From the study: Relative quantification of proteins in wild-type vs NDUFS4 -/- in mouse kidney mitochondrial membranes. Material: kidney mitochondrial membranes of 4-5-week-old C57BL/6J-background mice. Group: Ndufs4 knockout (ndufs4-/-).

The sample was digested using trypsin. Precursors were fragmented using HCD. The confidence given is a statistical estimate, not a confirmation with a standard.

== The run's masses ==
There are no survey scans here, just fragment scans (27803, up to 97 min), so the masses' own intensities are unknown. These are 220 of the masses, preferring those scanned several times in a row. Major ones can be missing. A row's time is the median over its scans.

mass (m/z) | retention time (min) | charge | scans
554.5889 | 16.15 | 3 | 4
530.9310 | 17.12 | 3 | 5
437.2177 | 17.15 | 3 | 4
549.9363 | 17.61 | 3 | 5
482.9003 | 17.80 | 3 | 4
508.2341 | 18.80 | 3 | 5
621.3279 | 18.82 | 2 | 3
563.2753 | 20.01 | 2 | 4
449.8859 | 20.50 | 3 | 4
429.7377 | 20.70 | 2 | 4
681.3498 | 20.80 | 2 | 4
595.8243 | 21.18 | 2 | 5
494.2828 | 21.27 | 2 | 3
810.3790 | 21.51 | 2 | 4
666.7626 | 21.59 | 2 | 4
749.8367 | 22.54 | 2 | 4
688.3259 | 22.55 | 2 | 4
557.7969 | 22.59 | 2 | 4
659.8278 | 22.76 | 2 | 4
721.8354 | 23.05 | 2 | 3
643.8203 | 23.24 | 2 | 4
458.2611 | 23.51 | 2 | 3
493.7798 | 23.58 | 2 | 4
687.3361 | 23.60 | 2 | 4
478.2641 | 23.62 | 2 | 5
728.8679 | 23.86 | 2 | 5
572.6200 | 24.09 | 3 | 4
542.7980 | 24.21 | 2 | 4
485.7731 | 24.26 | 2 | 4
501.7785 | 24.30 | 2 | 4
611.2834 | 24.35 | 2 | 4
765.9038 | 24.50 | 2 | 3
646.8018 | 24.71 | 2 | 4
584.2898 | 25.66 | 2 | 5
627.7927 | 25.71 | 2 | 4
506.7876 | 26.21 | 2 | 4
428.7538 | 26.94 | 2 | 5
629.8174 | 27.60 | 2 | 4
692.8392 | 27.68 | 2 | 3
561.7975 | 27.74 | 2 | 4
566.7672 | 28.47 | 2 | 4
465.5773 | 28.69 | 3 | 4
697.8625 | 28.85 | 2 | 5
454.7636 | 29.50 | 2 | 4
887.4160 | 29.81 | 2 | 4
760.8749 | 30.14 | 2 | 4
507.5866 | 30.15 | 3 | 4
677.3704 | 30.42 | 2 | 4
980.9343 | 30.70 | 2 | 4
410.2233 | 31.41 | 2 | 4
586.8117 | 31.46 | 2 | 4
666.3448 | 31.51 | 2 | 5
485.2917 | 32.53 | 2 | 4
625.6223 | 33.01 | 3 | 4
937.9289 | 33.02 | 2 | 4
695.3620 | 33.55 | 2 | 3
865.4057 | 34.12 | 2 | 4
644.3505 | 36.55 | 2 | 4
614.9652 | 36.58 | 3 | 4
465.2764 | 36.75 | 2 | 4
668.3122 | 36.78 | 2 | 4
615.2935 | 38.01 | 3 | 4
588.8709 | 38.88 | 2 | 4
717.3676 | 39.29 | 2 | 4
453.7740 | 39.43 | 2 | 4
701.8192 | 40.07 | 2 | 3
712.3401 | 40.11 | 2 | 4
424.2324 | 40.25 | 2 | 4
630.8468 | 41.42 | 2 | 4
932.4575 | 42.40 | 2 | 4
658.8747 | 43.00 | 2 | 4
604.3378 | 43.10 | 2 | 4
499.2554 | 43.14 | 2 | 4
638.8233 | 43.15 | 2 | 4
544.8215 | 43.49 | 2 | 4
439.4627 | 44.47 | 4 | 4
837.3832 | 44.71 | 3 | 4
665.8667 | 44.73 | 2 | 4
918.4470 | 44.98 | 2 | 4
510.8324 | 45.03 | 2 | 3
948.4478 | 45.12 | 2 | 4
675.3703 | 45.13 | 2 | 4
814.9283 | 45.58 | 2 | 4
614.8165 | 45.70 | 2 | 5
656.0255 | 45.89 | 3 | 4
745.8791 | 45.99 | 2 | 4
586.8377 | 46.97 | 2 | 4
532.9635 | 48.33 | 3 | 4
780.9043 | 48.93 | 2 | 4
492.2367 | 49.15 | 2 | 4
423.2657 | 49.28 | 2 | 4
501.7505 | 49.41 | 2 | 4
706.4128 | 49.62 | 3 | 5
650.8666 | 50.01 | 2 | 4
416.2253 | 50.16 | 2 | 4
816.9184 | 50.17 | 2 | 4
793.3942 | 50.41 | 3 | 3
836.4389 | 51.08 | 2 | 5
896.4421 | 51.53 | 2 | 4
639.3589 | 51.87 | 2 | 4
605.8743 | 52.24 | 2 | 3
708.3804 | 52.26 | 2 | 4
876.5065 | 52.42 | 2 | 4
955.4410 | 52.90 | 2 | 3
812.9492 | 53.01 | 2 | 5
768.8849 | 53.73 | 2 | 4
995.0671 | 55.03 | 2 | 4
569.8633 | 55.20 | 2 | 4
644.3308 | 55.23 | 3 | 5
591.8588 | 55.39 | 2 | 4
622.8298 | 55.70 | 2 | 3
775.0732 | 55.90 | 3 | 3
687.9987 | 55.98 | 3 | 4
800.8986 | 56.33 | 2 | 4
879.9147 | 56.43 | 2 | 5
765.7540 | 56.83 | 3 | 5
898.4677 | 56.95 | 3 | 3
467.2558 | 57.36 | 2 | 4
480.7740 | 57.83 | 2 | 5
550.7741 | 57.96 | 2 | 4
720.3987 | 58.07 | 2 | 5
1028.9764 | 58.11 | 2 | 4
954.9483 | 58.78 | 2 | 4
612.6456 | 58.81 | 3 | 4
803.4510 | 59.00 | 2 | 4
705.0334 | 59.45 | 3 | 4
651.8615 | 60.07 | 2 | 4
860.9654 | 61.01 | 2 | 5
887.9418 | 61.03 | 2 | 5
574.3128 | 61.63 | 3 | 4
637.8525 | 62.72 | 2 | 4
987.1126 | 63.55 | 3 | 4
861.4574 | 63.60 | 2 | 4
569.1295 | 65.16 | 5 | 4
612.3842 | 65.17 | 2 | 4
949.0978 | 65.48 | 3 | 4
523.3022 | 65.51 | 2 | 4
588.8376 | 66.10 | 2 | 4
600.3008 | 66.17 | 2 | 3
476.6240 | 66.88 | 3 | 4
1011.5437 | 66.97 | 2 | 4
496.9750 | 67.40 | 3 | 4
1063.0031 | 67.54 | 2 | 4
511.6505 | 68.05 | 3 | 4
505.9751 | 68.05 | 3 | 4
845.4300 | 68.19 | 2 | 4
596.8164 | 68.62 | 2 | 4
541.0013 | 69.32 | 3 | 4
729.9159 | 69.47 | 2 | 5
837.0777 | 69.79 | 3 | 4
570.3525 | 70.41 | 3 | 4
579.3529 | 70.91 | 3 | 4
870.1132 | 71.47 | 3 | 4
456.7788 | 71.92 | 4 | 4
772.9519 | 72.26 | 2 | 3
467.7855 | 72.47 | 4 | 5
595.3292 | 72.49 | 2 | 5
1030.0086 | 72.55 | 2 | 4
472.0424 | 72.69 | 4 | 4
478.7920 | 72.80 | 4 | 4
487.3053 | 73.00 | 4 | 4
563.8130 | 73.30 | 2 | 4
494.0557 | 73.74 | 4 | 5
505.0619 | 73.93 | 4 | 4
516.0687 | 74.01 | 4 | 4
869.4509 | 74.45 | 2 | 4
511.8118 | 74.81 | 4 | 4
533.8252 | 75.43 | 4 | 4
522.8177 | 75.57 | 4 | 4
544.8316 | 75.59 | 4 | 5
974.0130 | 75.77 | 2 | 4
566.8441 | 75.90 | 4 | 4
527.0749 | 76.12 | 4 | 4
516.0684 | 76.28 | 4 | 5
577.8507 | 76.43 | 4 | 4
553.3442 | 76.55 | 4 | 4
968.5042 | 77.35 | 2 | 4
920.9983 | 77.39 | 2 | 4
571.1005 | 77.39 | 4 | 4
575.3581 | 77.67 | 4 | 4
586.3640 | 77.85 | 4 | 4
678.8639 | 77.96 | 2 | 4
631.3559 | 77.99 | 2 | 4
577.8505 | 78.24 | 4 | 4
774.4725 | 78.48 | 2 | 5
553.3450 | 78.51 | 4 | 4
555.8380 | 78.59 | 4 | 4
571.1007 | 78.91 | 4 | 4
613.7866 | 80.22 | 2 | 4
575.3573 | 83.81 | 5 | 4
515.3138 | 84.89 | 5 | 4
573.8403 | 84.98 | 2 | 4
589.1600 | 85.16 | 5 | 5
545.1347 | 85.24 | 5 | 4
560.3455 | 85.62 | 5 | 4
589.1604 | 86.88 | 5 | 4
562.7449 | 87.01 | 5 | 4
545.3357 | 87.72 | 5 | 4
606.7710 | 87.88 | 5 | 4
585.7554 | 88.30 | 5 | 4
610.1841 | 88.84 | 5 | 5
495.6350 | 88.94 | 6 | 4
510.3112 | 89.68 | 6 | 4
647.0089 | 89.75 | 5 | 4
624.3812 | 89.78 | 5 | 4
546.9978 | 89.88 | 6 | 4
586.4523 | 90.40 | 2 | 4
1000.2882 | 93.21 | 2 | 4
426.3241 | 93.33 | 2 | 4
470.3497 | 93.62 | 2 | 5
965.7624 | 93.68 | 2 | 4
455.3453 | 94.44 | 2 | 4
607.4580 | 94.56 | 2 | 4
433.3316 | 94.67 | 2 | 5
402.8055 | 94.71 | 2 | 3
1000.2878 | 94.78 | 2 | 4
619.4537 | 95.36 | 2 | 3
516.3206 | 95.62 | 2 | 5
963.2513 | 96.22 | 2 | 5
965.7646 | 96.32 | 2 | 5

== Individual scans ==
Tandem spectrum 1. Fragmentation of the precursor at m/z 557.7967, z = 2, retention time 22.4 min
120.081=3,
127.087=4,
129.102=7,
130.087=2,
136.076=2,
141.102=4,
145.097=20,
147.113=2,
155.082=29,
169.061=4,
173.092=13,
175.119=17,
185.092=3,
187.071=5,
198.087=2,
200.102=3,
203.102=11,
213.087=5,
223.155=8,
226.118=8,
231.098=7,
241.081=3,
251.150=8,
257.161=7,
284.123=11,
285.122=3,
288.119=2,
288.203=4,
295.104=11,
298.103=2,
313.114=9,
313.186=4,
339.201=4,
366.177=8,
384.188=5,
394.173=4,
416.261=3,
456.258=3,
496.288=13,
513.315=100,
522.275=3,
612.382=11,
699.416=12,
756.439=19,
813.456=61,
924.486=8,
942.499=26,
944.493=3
Potential peptides:
  ATEGGSVPQIR, probability 0.99
Protein: Apoptosis-inducing factor 1, mitochondrial (Aifm1, Q9Z0X1)
Ions assigned:
- 175.119: y1
- 288.203: y2
- 416.261: y3
- 513.315: y4
- 612.382: y5
- 699.416: y6
- 756.439: y7
- 813.456: y8
- 942.499: y9
- 522.275: y10^2+
- 173.092: b2
- 496.288: y4-NH3
- 924.486: y9-H2O
- 155.082: b2-H2O
- 284.123: b3-H2O
- 145.097: a2
- 169.061: EG-H2O internal
- 187.071: EG internal
- 203.102: TE-CO internal
- 213.087: TE-H2O internal
- 226.118: PQ internal
- 231.098: TE internal
- 288.119: TEG internal
- 339.201: PQI internal

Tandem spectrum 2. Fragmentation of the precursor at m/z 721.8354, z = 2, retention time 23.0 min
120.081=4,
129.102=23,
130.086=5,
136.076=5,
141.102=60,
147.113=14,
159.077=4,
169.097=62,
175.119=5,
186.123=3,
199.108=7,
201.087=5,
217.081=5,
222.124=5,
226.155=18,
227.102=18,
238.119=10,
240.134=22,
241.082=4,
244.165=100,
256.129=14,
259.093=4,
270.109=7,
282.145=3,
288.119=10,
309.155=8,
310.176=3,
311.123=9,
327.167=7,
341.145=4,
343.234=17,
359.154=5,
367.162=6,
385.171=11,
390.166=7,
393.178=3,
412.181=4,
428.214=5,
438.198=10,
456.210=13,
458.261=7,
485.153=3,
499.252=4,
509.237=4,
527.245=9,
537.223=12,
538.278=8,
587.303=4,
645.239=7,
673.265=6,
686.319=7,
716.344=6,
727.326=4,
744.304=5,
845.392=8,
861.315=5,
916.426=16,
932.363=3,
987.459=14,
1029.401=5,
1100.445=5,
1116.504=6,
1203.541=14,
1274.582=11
Potential peptides:
  APASEAAEEEDVPK, probability 0.99
Protein: Large ribosomal subunit protein bL12m (Mrpl12, Q9DB15)
Ions assigned:
- 147.113: y1
- 244.165: y2
- 343.234: y3
- 458.261: y4
- 587.303: y5
- 716.344: y6
- 845.392: y7
- 916.426: y8
- 987.459: y9
- 1116.504: y10
- 1203.541: y11
- 1274.582: y12
- 686.319: y13^2+
- 169.097: b2
- 240.134: b3
- 327.167: b4
- 456.210: b5
- 527.245: b6
- 727.326: b8
- 1100.445: b11
- 129.102: y1-H2O
- 130.086: y1-NH3
- 226.155: y2-H2O
- 222.124: b3-H2O
- 309.155: b4-H2O
- 438.198: b5-H2O
- 509.237: b6-H2O
- 141.102: a2
- 428.214: a5
- 499.252: a6
- 159.077: AS internal
- 201.087: EA internal
- 217.081: SE internal
- 238.119: PAS-H2O internal
- 241.082: EE-H2O internal
- 256.129: PAS internal
- 259.093: EE internal
- 270.109: ASE-H2O internal
- 288.119: ASE internal
- 359.154: ASEA internal
- 385.171: PASE internal

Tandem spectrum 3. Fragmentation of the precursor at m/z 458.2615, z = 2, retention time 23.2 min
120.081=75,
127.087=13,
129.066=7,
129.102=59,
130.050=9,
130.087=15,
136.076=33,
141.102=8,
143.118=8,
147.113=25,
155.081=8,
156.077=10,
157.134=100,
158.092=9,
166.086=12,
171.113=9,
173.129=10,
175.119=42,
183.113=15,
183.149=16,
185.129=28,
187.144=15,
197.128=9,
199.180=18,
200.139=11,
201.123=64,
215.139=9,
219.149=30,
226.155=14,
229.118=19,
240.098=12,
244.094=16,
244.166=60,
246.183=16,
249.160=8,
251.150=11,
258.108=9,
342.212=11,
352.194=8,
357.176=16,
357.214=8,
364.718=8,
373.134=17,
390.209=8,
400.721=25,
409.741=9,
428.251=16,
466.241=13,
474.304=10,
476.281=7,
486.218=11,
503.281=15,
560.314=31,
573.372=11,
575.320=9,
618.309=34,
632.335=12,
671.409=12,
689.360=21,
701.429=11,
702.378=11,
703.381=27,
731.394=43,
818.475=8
Potential peptides:
  ALIDQEVK, probability 0.98
Protein: Acyl-protein thioesterase 1 (Lypla1, P97823)
Ions assigned:
- 147.113: y1
- 246.183: y2
- 503.281: y4
- 618.309: y5
- 731.394: y6
- 185.129: b2
- 129.102: y1-H2O
- 130.087: y1-NH3
- 357.214: y3-H2O
- 157.134: a2
- 357.176: IDQ internal
- 373.134: DQE internal
- 486.218: IDQE internal

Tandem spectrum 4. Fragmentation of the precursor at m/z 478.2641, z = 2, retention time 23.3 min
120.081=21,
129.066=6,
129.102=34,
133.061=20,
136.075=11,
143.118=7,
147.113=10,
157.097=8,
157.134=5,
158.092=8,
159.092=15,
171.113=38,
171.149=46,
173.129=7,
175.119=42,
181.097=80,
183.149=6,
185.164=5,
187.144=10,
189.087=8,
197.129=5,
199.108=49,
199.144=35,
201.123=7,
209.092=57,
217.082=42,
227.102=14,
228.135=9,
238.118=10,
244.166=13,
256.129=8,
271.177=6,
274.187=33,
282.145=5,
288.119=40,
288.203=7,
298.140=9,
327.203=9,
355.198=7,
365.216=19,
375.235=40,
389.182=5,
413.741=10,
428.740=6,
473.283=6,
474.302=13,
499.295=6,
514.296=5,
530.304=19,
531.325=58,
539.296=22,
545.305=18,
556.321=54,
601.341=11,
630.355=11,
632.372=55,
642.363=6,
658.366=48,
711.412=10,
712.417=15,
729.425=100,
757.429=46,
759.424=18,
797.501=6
Potential peptides:
  EPPTGVSLR, probability 0.99
Protein: Cytochrome c1, heme protein, mitochondrial (Cyc1, Q9D0M3)
Ions assigned:
- 175.119: y1
- 288.203: y2
- 375.235: y3
- 474.302: y4
- 531.325: y5
- 632.372: y6
- 729.425: y7
- 365.216: y7^2+
- 413.741: y8^2+
- 227.102: b2
- 158.092: y1-NH3
- 271.177: y2-NH3
- 514.296: y5-NH3
- 711.412: y7-H2O
- 209.092: b2-H2O
- 199.108: a2
- 238.118: PTG-H2O internal
- 256.129: PTG internal
- 355.198: PTGV internal

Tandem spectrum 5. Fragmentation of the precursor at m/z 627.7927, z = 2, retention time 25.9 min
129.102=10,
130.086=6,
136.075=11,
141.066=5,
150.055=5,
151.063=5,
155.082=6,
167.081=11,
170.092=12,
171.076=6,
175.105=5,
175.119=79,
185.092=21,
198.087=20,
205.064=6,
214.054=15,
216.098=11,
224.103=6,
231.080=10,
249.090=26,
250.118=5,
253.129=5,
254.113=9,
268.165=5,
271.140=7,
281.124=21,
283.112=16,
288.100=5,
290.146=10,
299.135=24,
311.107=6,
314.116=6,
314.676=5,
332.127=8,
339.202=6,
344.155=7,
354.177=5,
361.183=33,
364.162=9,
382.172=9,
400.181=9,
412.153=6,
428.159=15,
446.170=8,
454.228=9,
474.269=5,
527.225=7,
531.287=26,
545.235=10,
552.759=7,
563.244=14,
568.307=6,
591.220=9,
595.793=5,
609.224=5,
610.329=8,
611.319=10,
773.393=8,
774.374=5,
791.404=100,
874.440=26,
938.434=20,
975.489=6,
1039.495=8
Potential peptides:
  GGTTM[Oxidation]YPGIADR, probability 0.50
  GGTTM[Oxidation]YPGLADR, probability 0.50
The I/L forms fit the peaks equally well.
Protein: Actin, cytoplasmic 2 (Actg1, P63260) (or a close relative)
Ions assigned (top candidate):
- 175.119: y1
- 290.146: y2
- 361.183: y3
- 474.269: y4
- 531.287: y5
- 314.676: y6^2+
- 791.404: y7
- 938.434: y8
- 1039.495: y9
- 216.098: b3
- 344.155: y3-NH3
- 610.329: y6-H2O
- 611.319: y6-NH3
- 773.393: y7-H2O
- 774.374: y7-NH3
- 874.440: y8-CH4SO
- 975.489: y9-CH4SO
- 198.087: b3-H2O
- 299.135: b4-H2O
- 400.181: b5-CH4SO
- 446.170: b5-H2O
- 563.244: b6-CH4SO
- 609.224: b6-H2O
- 595.793: precursor-CH4SO^2+
- 155.082: PG internal
- 231.080: TM[Oxidation]-H2O internal
- 249.090: TM[Oxidation] internal
- 268.165: PGI internal
- 283.112: M[Oxidation]Y-CO internal
- 311.107: M[Oxidation]Y internal
- 339.202: PGIA internal
- 412.153: TM[Oxidation]Y internal
- 454.228: PGIAD internal
- 136.075: imm(Y)

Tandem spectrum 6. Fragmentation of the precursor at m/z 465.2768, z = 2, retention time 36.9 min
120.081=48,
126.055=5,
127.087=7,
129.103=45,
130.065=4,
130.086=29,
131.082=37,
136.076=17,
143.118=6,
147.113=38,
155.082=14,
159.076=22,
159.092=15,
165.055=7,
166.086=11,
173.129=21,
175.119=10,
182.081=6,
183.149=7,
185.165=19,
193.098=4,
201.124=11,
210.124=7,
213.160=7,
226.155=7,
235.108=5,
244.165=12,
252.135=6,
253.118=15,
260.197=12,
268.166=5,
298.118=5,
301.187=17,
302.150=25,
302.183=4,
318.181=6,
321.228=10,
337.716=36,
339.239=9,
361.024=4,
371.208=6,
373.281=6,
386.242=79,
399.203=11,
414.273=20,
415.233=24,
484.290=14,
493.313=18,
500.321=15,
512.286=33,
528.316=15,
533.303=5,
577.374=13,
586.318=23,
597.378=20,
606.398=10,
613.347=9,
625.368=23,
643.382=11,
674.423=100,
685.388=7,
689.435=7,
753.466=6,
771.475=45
Potential peptides:
  GTPPGFLLK, probability 0.99
Protein: Mitochondrial 2-oxoglutarate/malate carrier protein (Slc25a11, Q9CR62)
Ions assigned:
- 147.113: y1
- 260.197: y2
- 373.281: y3
- 577.374: y5
- 674.423: y6
- 337.716: y6^2+
- 771.475: y7
- 386.242: y7^2+
- 159.076: b2
- 129.103: y1-H2O
- 130.086: y1-NH3
- 131.082: a2
- 127.087: PG-CO internal
- 155.082: PG internal
- 252.135: PPG internal
- 302.150: PGF internal
- 318.181: GFL internal
- 399.203: PPGF internal
- 415.233: PGFL internal
- 512.286: PPGFL internal
- 528.316: PGFLL internal
- 625.368: PPGFLL internal
- 120.081: imm(F)

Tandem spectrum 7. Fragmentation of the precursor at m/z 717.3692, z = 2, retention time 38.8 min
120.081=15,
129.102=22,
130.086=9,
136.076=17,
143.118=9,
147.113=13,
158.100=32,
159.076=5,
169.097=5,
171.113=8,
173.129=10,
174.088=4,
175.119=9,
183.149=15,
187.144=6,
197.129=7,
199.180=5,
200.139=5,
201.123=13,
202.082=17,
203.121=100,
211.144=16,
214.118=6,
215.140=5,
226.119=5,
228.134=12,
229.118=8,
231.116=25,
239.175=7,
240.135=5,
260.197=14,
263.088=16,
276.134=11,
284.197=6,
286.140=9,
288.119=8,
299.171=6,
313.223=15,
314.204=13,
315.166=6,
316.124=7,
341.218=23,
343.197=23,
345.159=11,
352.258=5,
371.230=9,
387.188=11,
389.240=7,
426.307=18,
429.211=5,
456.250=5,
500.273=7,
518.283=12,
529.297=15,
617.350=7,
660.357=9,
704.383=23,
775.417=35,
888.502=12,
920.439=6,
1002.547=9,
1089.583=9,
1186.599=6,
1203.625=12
Potential peptides:
  MVNSNLASVEELK, probability 0.99
Protein: Pyruvate dehydrogenase E1 component subunit alpha, somatic form, mitochondrial (Pdha1, P35486)
Ions assigned:
- 147.113: y1
- 260.197: y2
- 389.240: y3
- 518.283: y4
- 617.350: y5
- 704.383: y6
- 775.417: y7
- 888.502: y8
- 1002.547: y9
- 1089.583: y10
- 1203.625: y11
- 231.116: b2
- 345.159: b3
- 129.102: y1-H2O
- 130.086: y1-NH3
- 371.230: y3-H2O
- 500.273: y4-H2O
- 1186.599: y11-NH3
- 203.121: a2
- 299.171: NLA internal
- 315.166: SNL internal
- 316.124: NSN internal
- 387.188: ASVE internal
- 429.211: NSNL internal

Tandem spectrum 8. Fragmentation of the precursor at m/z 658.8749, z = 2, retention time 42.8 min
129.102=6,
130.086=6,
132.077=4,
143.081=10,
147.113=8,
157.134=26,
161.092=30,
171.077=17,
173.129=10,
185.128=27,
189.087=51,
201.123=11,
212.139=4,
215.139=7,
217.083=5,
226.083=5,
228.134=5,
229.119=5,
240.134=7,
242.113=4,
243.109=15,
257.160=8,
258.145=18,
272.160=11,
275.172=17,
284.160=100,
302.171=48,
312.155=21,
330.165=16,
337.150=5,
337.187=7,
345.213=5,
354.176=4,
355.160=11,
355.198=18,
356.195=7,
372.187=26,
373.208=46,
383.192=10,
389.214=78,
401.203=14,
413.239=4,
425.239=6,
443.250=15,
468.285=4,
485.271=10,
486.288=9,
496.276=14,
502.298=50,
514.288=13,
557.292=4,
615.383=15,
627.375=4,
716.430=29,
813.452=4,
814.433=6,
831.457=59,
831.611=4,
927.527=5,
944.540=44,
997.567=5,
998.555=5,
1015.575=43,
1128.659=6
Potential peptides:
  TSIAIDTIINQK, probability 0.99
Protein: ATP synthase F(1) complex subunit alpha, mitochondrial (Atp5f1a, Q03265)
Ions assigned:
- 147.113: y1
- 275.172: y2
- 389.214: y3
- 502.298: y4
- 615.383: y5
- 716.430: y6
- 831.457: y7
- 944.540: y8
- 1015.575: y9
- 1128.659: y10
- 189.087: b2
- 302.171: b3
- 373.208: b4
- 486.288: b5
- 129.102: y1-H2O
- 130.086: y1-NH3
- 257.160: y2-H2O
- 258.145: y2-NH3
- 372.187: y3-NH3
- 485.271: y4-NH3
- 813.452: y7-H2O
- 814.433: y7-NH3
- 997.567: y9-H2O
- 998.555: y9-NH3
- 171.077: b2-H2O
- 284.160: b3-H2O
- 355.198: b4-H2O
- 468.285: b5-H2O
- 161.092: a2
- 345.213: a4
- 157.134: IA-CO internal
- 173.129: SI-CO internal
- 185.128: IA internal
- 201.123: SI internal
- 215.139: TI internal
- 217.083: DT internal
- 228.134: IN internal
- 229.119: ID internal
- 243.109: NQ internal
- 272.160: SIA internal
- 312.155: IDT-H2O internal
- 330.165: IDT internal
- 356.195: INQ internal
- 401.203: AIDT internal
- 413.239: IAID internal
- 443.250: IDTI internal

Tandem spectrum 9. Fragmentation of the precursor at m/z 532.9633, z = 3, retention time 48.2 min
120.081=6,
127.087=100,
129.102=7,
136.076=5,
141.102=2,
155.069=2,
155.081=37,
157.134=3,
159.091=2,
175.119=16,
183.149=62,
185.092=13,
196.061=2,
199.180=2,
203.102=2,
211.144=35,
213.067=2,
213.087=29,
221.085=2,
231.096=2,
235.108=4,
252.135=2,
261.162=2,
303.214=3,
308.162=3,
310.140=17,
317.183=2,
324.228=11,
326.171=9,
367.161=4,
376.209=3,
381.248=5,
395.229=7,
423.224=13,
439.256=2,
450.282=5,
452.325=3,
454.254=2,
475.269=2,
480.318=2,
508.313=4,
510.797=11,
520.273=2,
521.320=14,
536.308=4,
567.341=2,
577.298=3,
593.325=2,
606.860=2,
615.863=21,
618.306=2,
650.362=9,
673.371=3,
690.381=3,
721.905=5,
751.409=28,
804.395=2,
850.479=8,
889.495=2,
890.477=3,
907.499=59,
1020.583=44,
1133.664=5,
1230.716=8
Potential peptides:
  GPPDPILGVTEAFKR, probability 0.99
Protein: Aspartate aminotransferase, mitochondrial (Got2, P05202)
Ions assigned:
- 175.119: y1
- 303.214: y2
- 450.282: y3
- 521.320: y4
- 261.162: y4^2+
- 650.362: y5
- 751.409: y6
- 376.209: y6^2+
- 850.479: y7
- 907.499: y8
- 454.254: y8^2+
- 1020.583: y9
- 510.797: y9^2+
- 1133.664: y10
- 567.341: y10^2+
- 1230.716: y11
- 615.863: y11^2+
- 673.371: y12^2+
- 721.905: y13^2+
- 155.081: b2
- 252.135: b3
- 367.161: b4
- 577.298: b6
- 690.381: b7
- 889.495: y8-H2O
- 890.477: y8-NH3
- 606.860: y11-H2O^2+
- 127.087: a2
- 183.149: PI-CO internal
- 185.092: PD-CO internal
- 203.102: TE-CO internal
- 211.144: PI internal
- 213.087: PD internal
- 231.096: TE internal
- 310.140: PPD internal
- 324.228: PIL internal
- 326.171: DPI internal
- 381.248: PILG internal
- 423.224: PDPI internal
- 439.256: DPIL internal
- 480.318: PILGV internal
- 520.273: PPDPI internal
- 536.308: PDPIL internal
- 593.325: PDPILG internal
- 120.081: imm(F)

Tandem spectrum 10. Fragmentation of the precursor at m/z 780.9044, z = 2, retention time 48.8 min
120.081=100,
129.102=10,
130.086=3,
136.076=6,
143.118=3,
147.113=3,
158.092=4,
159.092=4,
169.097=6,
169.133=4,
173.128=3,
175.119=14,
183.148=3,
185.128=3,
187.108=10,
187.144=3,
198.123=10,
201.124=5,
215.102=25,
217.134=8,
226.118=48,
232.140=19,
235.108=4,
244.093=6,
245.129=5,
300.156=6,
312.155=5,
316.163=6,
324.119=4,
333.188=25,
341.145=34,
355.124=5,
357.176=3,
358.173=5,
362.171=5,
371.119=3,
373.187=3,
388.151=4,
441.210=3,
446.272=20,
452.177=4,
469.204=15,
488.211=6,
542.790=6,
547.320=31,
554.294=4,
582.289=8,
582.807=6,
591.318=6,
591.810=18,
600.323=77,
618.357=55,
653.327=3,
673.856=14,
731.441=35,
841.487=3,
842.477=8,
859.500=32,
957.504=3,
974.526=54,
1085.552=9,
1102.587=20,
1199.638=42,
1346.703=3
Potential peptides:
  VDFPQDQLATLTGR, probability 0.99
Protein: Malate dehydrogenase, mitochondrial (Mdh2, P08249)
Ions assigned:
- 175.119: y1
- 232.140: y2
- 333.188: y3
- 446.272: y4
- 547.320: y5
- 618.357: y6
- 731.441: y7
- 859.500: y8
- 974.526: y9
- 1102.587: y10
- 1199.638: y11
- 600.323: y11^2+
- 1346.703: y12
- 673.856: y12^2+
- 215.102: b2
- 362.171: b3
- 158.092: y1-NH3
- 316.163: y3-NH3
- 841.487: y8-H2O
- 842.477: y8-NH3
- 957.504: y9-NH3
- 1085.552: y10-NH3
- 542.790: y10-H2O^2+
- 591.318: y11-H2O^2+
- 591.810: y11-NH3^2+
- 441.210: b4-H2O
- 187.108: a2
- 185.128: LA internal
- 198.123: PQ-CO internal
- 217.134: FP-CO internal
- 226.118: PQ internal
- 244.093: QD internal
- 245.129: FP internal
- 341.145: PQD internal
- 357.176: DQL internal
- 373.187: FPQ internal
- 469.204: PQDQ internal
- 488.211: DFPQ internal
- 582.289: PQDQL internal
- 653.327: PQDQLA internal
- 120.081: imm(F)

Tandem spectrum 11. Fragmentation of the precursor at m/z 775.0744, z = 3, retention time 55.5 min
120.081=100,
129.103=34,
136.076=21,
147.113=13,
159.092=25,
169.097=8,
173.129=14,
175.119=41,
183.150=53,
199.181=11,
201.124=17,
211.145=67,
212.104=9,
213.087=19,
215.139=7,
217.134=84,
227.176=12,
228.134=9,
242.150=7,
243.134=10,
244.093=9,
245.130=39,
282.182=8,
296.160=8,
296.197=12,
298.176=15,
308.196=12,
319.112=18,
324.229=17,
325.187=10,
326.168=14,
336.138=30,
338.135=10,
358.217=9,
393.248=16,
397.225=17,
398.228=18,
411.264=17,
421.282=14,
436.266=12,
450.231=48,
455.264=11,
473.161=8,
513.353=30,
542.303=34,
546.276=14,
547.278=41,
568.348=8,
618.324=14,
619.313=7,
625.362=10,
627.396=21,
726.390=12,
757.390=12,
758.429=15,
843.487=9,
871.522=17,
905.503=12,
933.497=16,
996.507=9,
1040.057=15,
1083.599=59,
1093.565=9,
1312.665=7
Potential peptides:
  FPPLISINENDPDLMNPIKR, probability 0.99
Protein: NADH-ubiquinone oxidoreductase chain 5 (Mtnd5, P03921)
Ions assigned:
- 175.119: y1
- 513.353: y4
- 627.396: y5
- 758.429: y6
- 871.522: y7
- 436.266: y7^2+
- 1083.599: y9
- 542.303: y9^2+
- 1312.665: y11
- 1040.057: y18^2+
- 245.130: b2
- 455.264: b4
- 568.348: b5
- 217.134: a2
- 308.196: PPL internal
- 324.229: PLI internal
- 325.187: NPI internal
- 411.264: PLIS internal
- 421.282: PPLI internal
- 473.161: NEND internal
- 120.081: imm(F)

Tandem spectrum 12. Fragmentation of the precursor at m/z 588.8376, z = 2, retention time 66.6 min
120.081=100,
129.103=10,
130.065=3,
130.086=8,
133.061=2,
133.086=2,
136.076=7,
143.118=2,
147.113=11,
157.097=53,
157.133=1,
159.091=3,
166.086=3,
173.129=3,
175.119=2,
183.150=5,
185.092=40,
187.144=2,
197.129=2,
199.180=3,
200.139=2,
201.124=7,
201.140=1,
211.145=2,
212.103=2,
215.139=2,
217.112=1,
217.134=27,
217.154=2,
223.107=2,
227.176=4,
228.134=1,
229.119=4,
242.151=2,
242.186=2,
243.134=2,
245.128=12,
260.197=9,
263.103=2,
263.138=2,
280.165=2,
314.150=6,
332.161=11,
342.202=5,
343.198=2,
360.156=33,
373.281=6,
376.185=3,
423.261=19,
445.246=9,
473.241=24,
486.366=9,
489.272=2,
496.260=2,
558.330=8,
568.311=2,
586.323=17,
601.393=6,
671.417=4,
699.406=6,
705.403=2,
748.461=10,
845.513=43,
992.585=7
Potential peptides:
  SPFPFDLLLK, probability 0.99
Protein: 2-oxoglutarate dehydrogenase complex component E1 (Ogdh, Q60597)
Ions assigned:
- 147.113: y1
- 260.197: y2
- 373.281: y3
- 486.366: y4
- 601.393: y5
- 748.461: y6
- 845.513: y7
- 423.261: y7^2+
- 992.585: y8
- 185.092: b2
- 332.161: b3
- 129.103: y1-H2O
- 130.086: y1-NH3
- 242.186: y2-H2O
- 314.150: b3-H2O
- 157.097: a2
- 199.180: LL-CO internal
- 201.124: DL-CO internal
- 217.134: PF-CO internal
- 227.176: LL internal
- 229.119: DL internal
- 245.128: PF internal
- 263.103: FD internal
- 342.202: DLL internal
- 360.156: PFD internal
- 376.185: FDL internal
- 473.241: PFDL internal
- 489.272: FDLL internal
- 586.323: PFDLL internal
- 699.406: PFDLLL internal
- 120.081: imm(F)

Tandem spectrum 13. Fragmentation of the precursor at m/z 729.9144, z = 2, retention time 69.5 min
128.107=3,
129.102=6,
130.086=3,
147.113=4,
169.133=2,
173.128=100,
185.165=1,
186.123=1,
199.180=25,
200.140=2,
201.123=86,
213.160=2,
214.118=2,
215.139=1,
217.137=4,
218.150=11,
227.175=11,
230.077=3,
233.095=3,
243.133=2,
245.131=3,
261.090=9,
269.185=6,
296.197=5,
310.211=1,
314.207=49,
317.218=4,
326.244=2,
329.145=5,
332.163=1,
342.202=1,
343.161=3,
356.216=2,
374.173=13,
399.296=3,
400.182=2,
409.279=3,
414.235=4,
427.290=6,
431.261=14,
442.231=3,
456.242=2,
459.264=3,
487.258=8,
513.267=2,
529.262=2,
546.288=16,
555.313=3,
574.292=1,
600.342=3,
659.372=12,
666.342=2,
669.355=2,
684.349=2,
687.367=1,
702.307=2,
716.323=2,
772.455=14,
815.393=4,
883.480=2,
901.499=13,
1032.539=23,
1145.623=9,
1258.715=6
Potential peptides:
  TVLIMELIN[Deamidated]NVAK, probability 0.98
Protein: ATP synthase F(1) complex catalytic subunit beta, mitochondrial (Atp5f1b, P56480)
Ions assigned:
- 147.113: y1
- 218.150: y2
- 317.218: y3
- 431.261: y4
- 546.288: y5
- 659.372: y6
- 772.455: y7
- 901.499: y8
- 1032.539: y9
- 1145.623: y10
- 1258.715: y11
- 201.123: b2
- 314.207: b3
- 427.290: b4
- 129.102: y1-H2O
- 130.086: y1-NH3
- 200.140: y2-H2O
- 414.235: y4-NH3
- 529.262: y5-NH3
- 883.480: y8-H2O
- 296.197: b3-H2O
- 409.279: b4-H2O
- 173.128: a2
- 399.296: a4
- 185.165: VL-CO internal
- 186.123: NV-CO internal
- 199.180: LI-CO internal
- 213.160: VL internal
- 214.118: NV internal
- 215.139: EL-CO internal
- 217.137: IM-CO internal
- 227.175: LI internal
- 230.077: N[Deamidated]N internal
- 233.095: ME-CO internal
- 243.133: EL internal
- 245.131: IM internal
- 261.090: ME internal
- 326.244: VLI internal
- 329.145: N[Deamidated]NV internal
- 342.202: LIN[Deamidated] internal
- 343.161: IN[Deamidated]N internal
- 356.216: ELI internal
- 374.173: IME internal
- 400.182: N[Deamidated]NVA internal
- 442.231: IN[Deamidated]NV internal
- 456.242: LIN[Deamidated]N internal
- 487.258: LIME internal

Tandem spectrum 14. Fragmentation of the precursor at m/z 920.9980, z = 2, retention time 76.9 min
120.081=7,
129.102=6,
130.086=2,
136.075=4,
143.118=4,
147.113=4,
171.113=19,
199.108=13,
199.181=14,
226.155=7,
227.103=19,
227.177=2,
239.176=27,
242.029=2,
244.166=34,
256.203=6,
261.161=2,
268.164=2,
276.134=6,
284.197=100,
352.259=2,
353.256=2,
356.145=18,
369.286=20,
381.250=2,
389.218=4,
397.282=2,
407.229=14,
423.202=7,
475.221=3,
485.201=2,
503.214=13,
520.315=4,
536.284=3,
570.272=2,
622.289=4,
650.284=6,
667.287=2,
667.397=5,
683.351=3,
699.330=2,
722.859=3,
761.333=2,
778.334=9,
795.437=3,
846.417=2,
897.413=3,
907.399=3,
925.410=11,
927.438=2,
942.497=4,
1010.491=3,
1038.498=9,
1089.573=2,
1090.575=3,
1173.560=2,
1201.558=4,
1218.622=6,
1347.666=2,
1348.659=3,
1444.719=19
Potential peptides:
  LGLIPEEFFQFLYPK, probability 0.99
Protein: ATP synthase peripheral stalk subunit b, mitochondrial (Atp5pb, Q9CQQ7)
Ions assigned:
- 147.113: y1
- 244.166: y2
- 407.229: y3
- 520.315: y4
- 795.437: y6
- 942.497: y7
- 1089.573: y8
- 1218.622: y9
- 1347.666: y10
- 1444.719: y11
- 722.859: y11^2+
- 171.113: b2
- 284.197: b3
- 397.282: b4
- 129.102: y1-H2O
- 130.086: y1-NH3
- 226.155: y2-H2O
- 389.218: y3-H2O
- 143.118: a2
- 256.203: a3
- 369.286: a4
- 199.108: PE-CO internal
- 199.181: LI-CO internal
- 227.103: PE internal
- 227.177: LI internal
- 261.161: FL internal
- 276.134: FQ internal
- 356.145: PEE internal
- 381.250: GLIP internal
- 423.202: FFQ internal
- 503.214: PEEF internal
- 536.284: FQFL internal
- 570.272: FFQF internal
- 650.284: PEEFF internal
- 120.081: imm(F)
- 136.075: imm(Y)
- 1090.575: y8 isotope
- 1348.659: y10 isotope

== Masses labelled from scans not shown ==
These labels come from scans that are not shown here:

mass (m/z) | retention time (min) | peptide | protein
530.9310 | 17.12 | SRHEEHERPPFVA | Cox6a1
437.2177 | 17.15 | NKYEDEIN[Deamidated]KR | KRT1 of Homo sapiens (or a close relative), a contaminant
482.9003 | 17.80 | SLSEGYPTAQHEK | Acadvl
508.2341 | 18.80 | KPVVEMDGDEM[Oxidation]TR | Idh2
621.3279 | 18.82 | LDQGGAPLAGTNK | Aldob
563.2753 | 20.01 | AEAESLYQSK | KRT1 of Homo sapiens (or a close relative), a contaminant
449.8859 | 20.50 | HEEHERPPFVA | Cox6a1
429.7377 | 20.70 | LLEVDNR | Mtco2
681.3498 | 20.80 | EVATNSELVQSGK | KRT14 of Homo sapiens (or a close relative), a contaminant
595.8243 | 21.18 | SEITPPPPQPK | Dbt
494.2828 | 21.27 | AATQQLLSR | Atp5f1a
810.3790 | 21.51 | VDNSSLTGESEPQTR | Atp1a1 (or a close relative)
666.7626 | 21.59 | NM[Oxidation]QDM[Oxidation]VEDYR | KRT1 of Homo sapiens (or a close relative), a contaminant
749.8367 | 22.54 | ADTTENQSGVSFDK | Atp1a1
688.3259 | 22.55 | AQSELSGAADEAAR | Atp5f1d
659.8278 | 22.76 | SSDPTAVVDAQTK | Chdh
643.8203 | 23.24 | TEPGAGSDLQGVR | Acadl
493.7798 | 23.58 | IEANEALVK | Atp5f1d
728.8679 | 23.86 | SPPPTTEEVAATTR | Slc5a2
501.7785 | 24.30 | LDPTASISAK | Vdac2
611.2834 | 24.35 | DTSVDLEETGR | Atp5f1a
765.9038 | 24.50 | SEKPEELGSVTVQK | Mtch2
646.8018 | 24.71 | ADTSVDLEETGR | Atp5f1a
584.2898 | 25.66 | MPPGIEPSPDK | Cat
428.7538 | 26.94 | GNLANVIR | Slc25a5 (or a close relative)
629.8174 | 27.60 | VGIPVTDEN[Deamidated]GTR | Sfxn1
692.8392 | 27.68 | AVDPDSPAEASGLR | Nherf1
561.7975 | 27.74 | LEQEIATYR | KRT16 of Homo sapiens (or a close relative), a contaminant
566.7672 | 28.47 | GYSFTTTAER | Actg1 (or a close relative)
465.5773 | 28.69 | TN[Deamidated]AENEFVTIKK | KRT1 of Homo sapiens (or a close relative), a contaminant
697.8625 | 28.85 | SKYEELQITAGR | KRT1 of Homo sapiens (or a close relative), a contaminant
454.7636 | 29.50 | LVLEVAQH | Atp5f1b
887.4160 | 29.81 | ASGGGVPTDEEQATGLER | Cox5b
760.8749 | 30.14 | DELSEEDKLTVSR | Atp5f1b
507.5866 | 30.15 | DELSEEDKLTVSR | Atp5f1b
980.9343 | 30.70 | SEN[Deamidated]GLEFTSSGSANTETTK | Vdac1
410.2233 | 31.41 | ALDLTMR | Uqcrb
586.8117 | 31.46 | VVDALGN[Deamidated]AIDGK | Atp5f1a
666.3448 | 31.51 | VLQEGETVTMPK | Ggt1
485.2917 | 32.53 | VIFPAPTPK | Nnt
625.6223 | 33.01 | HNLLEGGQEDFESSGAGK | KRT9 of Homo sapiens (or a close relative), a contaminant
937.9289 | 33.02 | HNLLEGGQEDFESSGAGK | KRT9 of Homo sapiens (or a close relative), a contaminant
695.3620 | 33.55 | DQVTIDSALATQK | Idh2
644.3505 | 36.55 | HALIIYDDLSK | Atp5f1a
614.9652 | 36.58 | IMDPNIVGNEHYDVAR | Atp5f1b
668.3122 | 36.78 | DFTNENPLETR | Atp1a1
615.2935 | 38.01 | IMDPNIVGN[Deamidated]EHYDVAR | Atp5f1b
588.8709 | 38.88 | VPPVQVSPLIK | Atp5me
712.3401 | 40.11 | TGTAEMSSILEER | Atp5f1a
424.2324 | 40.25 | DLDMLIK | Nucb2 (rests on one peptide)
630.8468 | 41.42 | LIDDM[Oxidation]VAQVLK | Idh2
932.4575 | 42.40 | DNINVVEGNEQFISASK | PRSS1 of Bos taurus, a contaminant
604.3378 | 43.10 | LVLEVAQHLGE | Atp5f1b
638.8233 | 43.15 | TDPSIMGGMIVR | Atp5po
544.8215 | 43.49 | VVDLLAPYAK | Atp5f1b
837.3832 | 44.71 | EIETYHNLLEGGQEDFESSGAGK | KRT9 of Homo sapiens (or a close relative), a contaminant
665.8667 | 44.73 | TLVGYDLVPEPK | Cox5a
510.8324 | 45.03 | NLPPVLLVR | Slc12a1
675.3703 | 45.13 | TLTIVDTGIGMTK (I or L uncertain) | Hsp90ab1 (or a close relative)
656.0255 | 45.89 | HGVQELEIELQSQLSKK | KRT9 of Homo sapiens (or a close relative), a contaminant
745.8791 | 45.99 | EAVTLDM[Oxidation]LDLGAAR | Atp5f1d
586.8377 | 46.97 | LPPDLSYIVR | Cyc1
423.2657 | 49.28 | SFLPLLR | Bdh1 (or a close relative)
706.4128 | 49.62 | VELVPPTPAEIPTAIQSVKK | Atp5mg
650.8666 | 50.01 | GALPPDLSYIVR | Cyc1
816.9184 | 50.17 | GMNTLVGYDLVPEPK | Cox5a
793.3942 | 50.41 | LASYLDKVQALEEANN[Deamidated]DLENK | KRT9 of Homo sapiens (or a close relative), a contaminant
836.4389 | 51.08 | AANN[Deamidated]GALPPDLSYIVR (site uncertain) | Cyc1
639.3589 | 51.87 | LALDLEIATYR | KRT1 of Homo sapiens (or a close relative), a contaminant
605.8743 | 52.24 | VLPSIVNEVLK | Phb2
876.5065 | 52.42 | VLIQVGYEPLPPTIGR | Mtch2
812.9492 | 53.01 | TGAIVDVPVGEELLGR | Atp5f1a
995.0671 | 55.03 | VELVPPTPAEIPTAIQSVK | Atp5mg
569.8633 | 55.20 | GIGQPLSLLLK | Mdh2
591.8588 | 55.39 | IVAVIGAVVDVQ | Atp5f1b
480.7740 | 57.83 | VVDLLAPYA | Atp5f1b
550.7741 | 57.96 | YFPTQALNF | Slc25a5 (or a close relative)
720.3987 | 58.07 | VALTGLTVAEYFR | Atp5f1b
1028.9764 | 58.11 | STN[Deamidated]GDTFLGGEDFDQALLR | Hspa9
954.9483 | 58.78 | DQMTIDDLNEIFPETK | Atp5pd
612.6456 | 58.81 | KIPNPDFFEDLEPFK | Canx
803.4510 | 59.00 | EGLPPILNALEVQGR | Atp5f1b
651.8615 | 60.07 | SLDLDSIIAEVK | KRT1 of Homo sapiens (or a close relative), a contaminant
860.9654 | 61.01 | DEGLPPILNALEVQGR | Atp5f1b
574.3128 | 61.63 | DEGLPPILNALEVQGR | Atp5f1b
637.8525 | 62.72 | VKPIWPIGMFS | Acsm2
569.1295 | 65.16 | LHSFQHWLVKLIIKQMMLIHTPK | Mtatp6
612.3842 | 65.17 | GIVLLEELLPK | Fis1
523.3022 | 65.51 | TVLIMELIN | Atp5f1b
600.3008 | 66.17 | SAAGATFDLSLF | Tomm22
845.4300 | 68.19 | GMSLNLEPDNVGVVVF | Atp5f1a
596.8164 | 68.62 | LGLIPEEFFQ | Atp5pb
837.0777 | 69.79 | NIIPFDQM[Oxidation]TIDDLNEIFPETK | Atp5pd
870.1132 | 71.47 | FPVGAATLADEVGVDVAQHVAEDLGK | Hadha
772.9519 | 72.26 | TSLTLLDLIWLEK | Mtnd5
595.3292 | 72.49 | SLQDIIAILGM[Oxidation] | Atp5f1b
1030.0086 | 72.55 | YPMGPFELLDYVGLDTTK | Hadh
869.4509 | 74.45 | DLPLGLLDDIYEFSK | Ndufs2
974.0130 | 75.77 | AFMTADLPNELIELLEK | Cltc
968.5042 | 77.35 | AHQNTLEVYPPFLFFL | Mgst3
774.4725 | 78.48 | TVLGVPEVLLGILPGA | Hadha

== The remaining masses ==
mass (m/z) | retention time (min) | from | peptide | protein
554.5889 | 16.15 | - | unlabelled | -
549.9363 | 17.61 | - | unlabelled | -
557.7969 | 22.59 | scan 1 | ATEGGSVPQIR | Aifm1
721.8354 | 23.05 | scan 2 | APASEAAEEEDVPK | Mrpl12
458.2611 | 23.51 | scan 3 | ALIDQEVK | Lypla1
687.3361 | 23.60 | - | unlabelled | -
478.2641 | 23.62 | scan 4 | EPPTGVSLR | Cyc1
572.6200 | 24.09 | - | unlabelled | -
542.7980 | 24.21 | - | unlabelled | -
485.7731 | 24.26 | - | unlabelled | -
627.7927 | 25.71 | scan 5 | GGTTM[Oxidation]YPGIADR (I or L uncertain) | Actg1 (or a close relative)
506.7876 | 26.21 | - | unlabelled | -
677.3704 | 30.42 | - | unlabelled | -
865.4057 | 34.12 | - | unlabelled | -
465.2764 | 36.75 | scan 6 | GTPPGFLLK | Slc25a11
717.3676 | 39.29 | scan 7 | MVNSNLASVEELK | Pdha1
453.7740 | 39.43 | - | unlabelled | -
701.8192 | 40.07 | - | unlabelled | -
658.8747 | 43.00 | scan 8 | TSIAIDTIINQK | Atp5f1a
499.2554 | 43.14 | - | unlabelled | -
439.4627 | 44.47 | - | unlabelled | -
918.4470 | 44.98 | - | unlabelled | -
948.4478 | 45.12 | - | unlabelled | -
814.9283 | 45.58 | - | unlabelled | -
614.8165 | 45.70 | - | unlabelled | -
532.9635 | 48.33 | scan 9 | GPPDPILGVTEAFKR | Got2
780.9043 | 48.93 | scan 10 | VDFPQDQLATLTGR | Mdh2
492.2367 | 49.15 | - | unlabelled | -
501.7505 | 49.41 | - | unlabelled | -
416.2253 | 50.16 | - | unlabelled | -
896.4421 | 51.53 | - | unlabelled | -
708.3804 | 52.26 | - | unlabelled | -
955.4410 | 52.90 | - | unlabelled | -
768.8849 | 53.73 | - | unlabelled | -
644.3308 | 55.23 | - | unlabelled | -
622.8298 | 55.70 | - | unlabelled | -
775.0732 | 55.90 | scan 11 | FPPLISINENDPDLMNPIKR | Mtnd5
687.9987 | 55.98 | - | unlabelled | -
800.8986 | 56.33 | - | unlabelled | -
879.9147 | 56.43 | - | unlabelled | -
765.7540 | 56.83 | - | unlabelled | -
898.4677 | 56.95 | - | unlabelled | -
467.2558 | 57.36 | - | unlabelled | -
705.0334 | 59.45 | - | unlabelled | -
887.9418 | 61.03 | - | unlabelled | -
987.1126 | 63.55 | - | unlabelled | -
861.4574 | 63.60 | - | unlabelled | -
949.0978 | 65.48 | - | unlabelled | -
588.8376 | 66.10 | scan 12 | SPFPFDLLLK | Ogdh
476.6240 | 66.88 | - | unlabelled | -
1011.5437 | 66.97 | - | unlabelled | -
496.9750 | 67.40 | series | likely an ethoxylated polymer, in a series 44.026 Da apart in neutral mass | -
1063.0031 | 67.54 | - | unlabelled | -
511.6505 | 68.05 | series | likely an ethoxylated polymer, in a series 44.026 Da apart in neutral mass | -
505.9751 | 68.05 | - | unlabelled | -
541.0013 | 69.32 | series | likely an ethoxylated polymer, in a series 44.026 Da apart in neutral mass | -
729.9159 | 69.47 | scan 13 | TVLIMELIN[Deamidated]NVAK | Atp5f1b
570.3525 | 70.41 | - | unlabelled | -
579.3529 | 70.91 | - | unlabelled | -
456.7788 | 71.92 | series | likely an ethoxylated polymer, in a series 44.026 Da apart in neutral mass | -
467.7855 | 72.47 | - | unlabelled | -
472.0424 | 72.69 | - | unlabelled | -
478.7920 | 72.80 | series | likely an ethoxylated polymer, in a series 44.026 Da apart in neutral mass | -
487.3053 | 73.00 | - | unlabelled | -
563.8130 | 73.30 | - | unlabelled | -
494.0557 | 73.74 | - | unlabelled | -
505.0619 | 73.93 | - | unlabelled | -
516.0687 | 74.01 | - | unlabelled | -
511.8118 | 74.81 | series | likely an ethoxylated polymer, in a series 44.026 Da apart in neutral mass | -
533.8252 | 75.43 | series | likely an ethoxylated polymer, in a series 44.026 Da apart in neutral mass | -
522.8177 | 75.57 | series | likely an ethoxylated polymer, in a series 44.026 Da apart in neutral mass | -
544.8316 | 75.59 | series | likely an ethoxylated polymer, in a series 44.026 Da apart in neutral mass | -
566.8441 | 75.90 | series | likely an ethoxylated polymer, in a series 44.026 Da apart in neutral mass | -
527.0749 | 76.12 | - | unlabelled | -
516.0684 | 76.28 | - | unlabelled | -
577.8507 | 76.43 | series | likely an ethoxylated polymer, in a series 44.026 Da apart in neutral mass | -
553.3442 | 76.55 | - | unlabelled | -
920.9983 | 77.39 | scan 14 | LGLIPEEFFQFLYPK | Atp5pb
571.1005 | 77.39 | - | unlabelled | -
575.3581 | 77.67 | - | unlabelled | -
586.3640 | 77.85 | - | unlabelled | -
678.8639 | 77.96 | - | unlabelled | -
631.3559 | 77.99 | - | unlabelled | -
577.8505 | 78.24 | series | likely an ethoxylated polymer, in a series 44.026 Da apart in neutral mass | -
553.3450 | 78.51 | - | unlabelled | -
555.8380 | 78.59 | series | likely an ethoxylated polymer, in a series 44.026 Da apart in neutral mass | -
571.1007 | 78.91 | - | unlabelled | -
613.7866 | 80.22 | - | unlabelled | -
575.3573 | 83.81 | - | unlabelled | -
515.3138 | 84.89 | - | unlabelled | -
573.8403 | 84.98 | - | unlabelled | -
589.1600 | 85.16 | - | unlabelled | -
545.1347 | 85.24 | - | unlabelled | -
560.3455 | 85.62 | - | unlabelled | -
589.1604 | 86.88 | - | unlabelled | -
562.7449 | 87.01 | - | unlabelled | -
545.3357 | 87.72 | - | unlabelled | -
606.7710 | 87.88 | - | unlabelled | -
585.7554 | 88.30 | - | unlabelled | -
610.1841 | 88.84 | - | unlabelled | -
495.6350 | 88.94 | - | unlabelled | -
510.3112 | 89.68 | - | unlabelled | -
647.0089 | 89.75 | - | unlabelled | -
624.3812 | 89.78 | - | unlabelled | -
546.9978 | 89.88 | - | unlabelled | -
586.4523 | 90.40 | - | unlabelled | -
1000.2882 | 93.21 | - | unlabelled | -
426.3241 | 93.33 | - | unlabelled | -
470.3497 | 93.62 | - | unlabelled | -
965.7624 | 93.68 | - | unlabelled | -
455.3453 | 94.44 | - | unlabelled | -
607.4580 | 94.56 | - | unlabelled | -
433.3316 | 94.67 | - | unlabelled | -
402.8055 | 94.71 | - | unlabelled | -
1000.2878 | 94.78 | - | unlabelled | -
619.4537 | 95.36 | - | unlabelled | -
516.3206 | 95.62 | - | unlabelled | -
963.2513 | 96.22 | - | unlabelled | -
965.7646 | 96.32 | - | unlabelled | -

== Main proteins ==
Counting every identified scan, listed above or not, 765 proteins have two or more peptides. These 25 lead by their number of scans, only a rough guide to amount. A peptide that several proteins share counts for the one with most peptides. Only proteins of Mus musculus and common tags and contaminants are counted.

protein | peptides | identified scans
ATP synthase F(1) complex catalytic subunit beta, mitochondrial (Atp5f1b, P56480) | 150 | 426
ATP synthase F(1) complex subunit alpha, mitochondrial (Atp5f1a, Q03265) | 103 | 272
Keratin, type II cytoskeletal 1 (KRT1, P04264, Homo sapiens), a common contaminant | 87 | 239
Keratin, type I cytoskeletal 9 (KRT9, P35527, Homo sapiens), a common contaminant | 84 | 239
Sodium/potassium-transporting ATPase subunit alpha-1 (Atp1a1, Q8VDN2) | 70 | 140
Spectrin alpha chain, non-erythrocytic 1 (Sptan1, P16546) | 102 | 134
Trifunctional enzyme subunit alpha, mitochondrial (Hadha, Q8BMS1) | 56 | 115
Spectrin beta chain, non-erythrocytic 1 (Sptbn1, Q62261) | 82 | 112
Low-density lipoprotein receptor-related protein 2 (Lrp2, A2ARV4) | 88 | 109
Actin, cytoplasmic 2 (Actg1, P63260) (or a close relative) | 46 | 92
Aconitate hydratase, mitochondrial (Aco2, Q99KI0) | 50 | 89
Cytochrome b-c1 complex subunit 1, mitochondrial (Uqcrc1, Q9CZ13) | 40 | 84
Myosin-9 (Myh9, Q8VDD5) | 56 | 80
Succinate dehydrogenase [ubiquinone] flavoprotein subunit, mitochondrial (Sdha, Q8K2B3) | 42 | 78
ADP/ATP translocase 2 (Slc25a5, P51881) | 37 | 78
Keratin, type I cytoskeletal 10 (KRT10, P13645, Homo sapiens), a common contaminant | 33 | 77
ATP synthase peripheral stalk subunit d, mitochondrial (Atp5pd, Q9DCX2) | 31 | 77
Pyruvate carboxylase, mitochondrial (Pc, Q05920) | 62 | 75
Peroxisomal bifunctional enzyme (Ehhadh, Q9DBM2) | 48 | 75
Isocitrate dehydrogenase [NADP], mitochondrial (Idh2, P54071) | 36 | 74
Glutamate dehydrogenase 1, mitochondrial (Glud1, P26443) | 45 | 73
Hydroxyacyl-coenzyme A dehydrogenase, mitochondrial (Hadh, Q61425) | 37 | 73
MICOS complex subunit Mic60 (Immt, Q8CAQ8) | 43 | 67
2-oxoglutarate dehydrogenase complex component E1 (Ogdh, Q60597) | 38 | 67
Cytochrome c oxidase subunit 5A, mitochondrial (Cox5a, P12787) | 31 | 67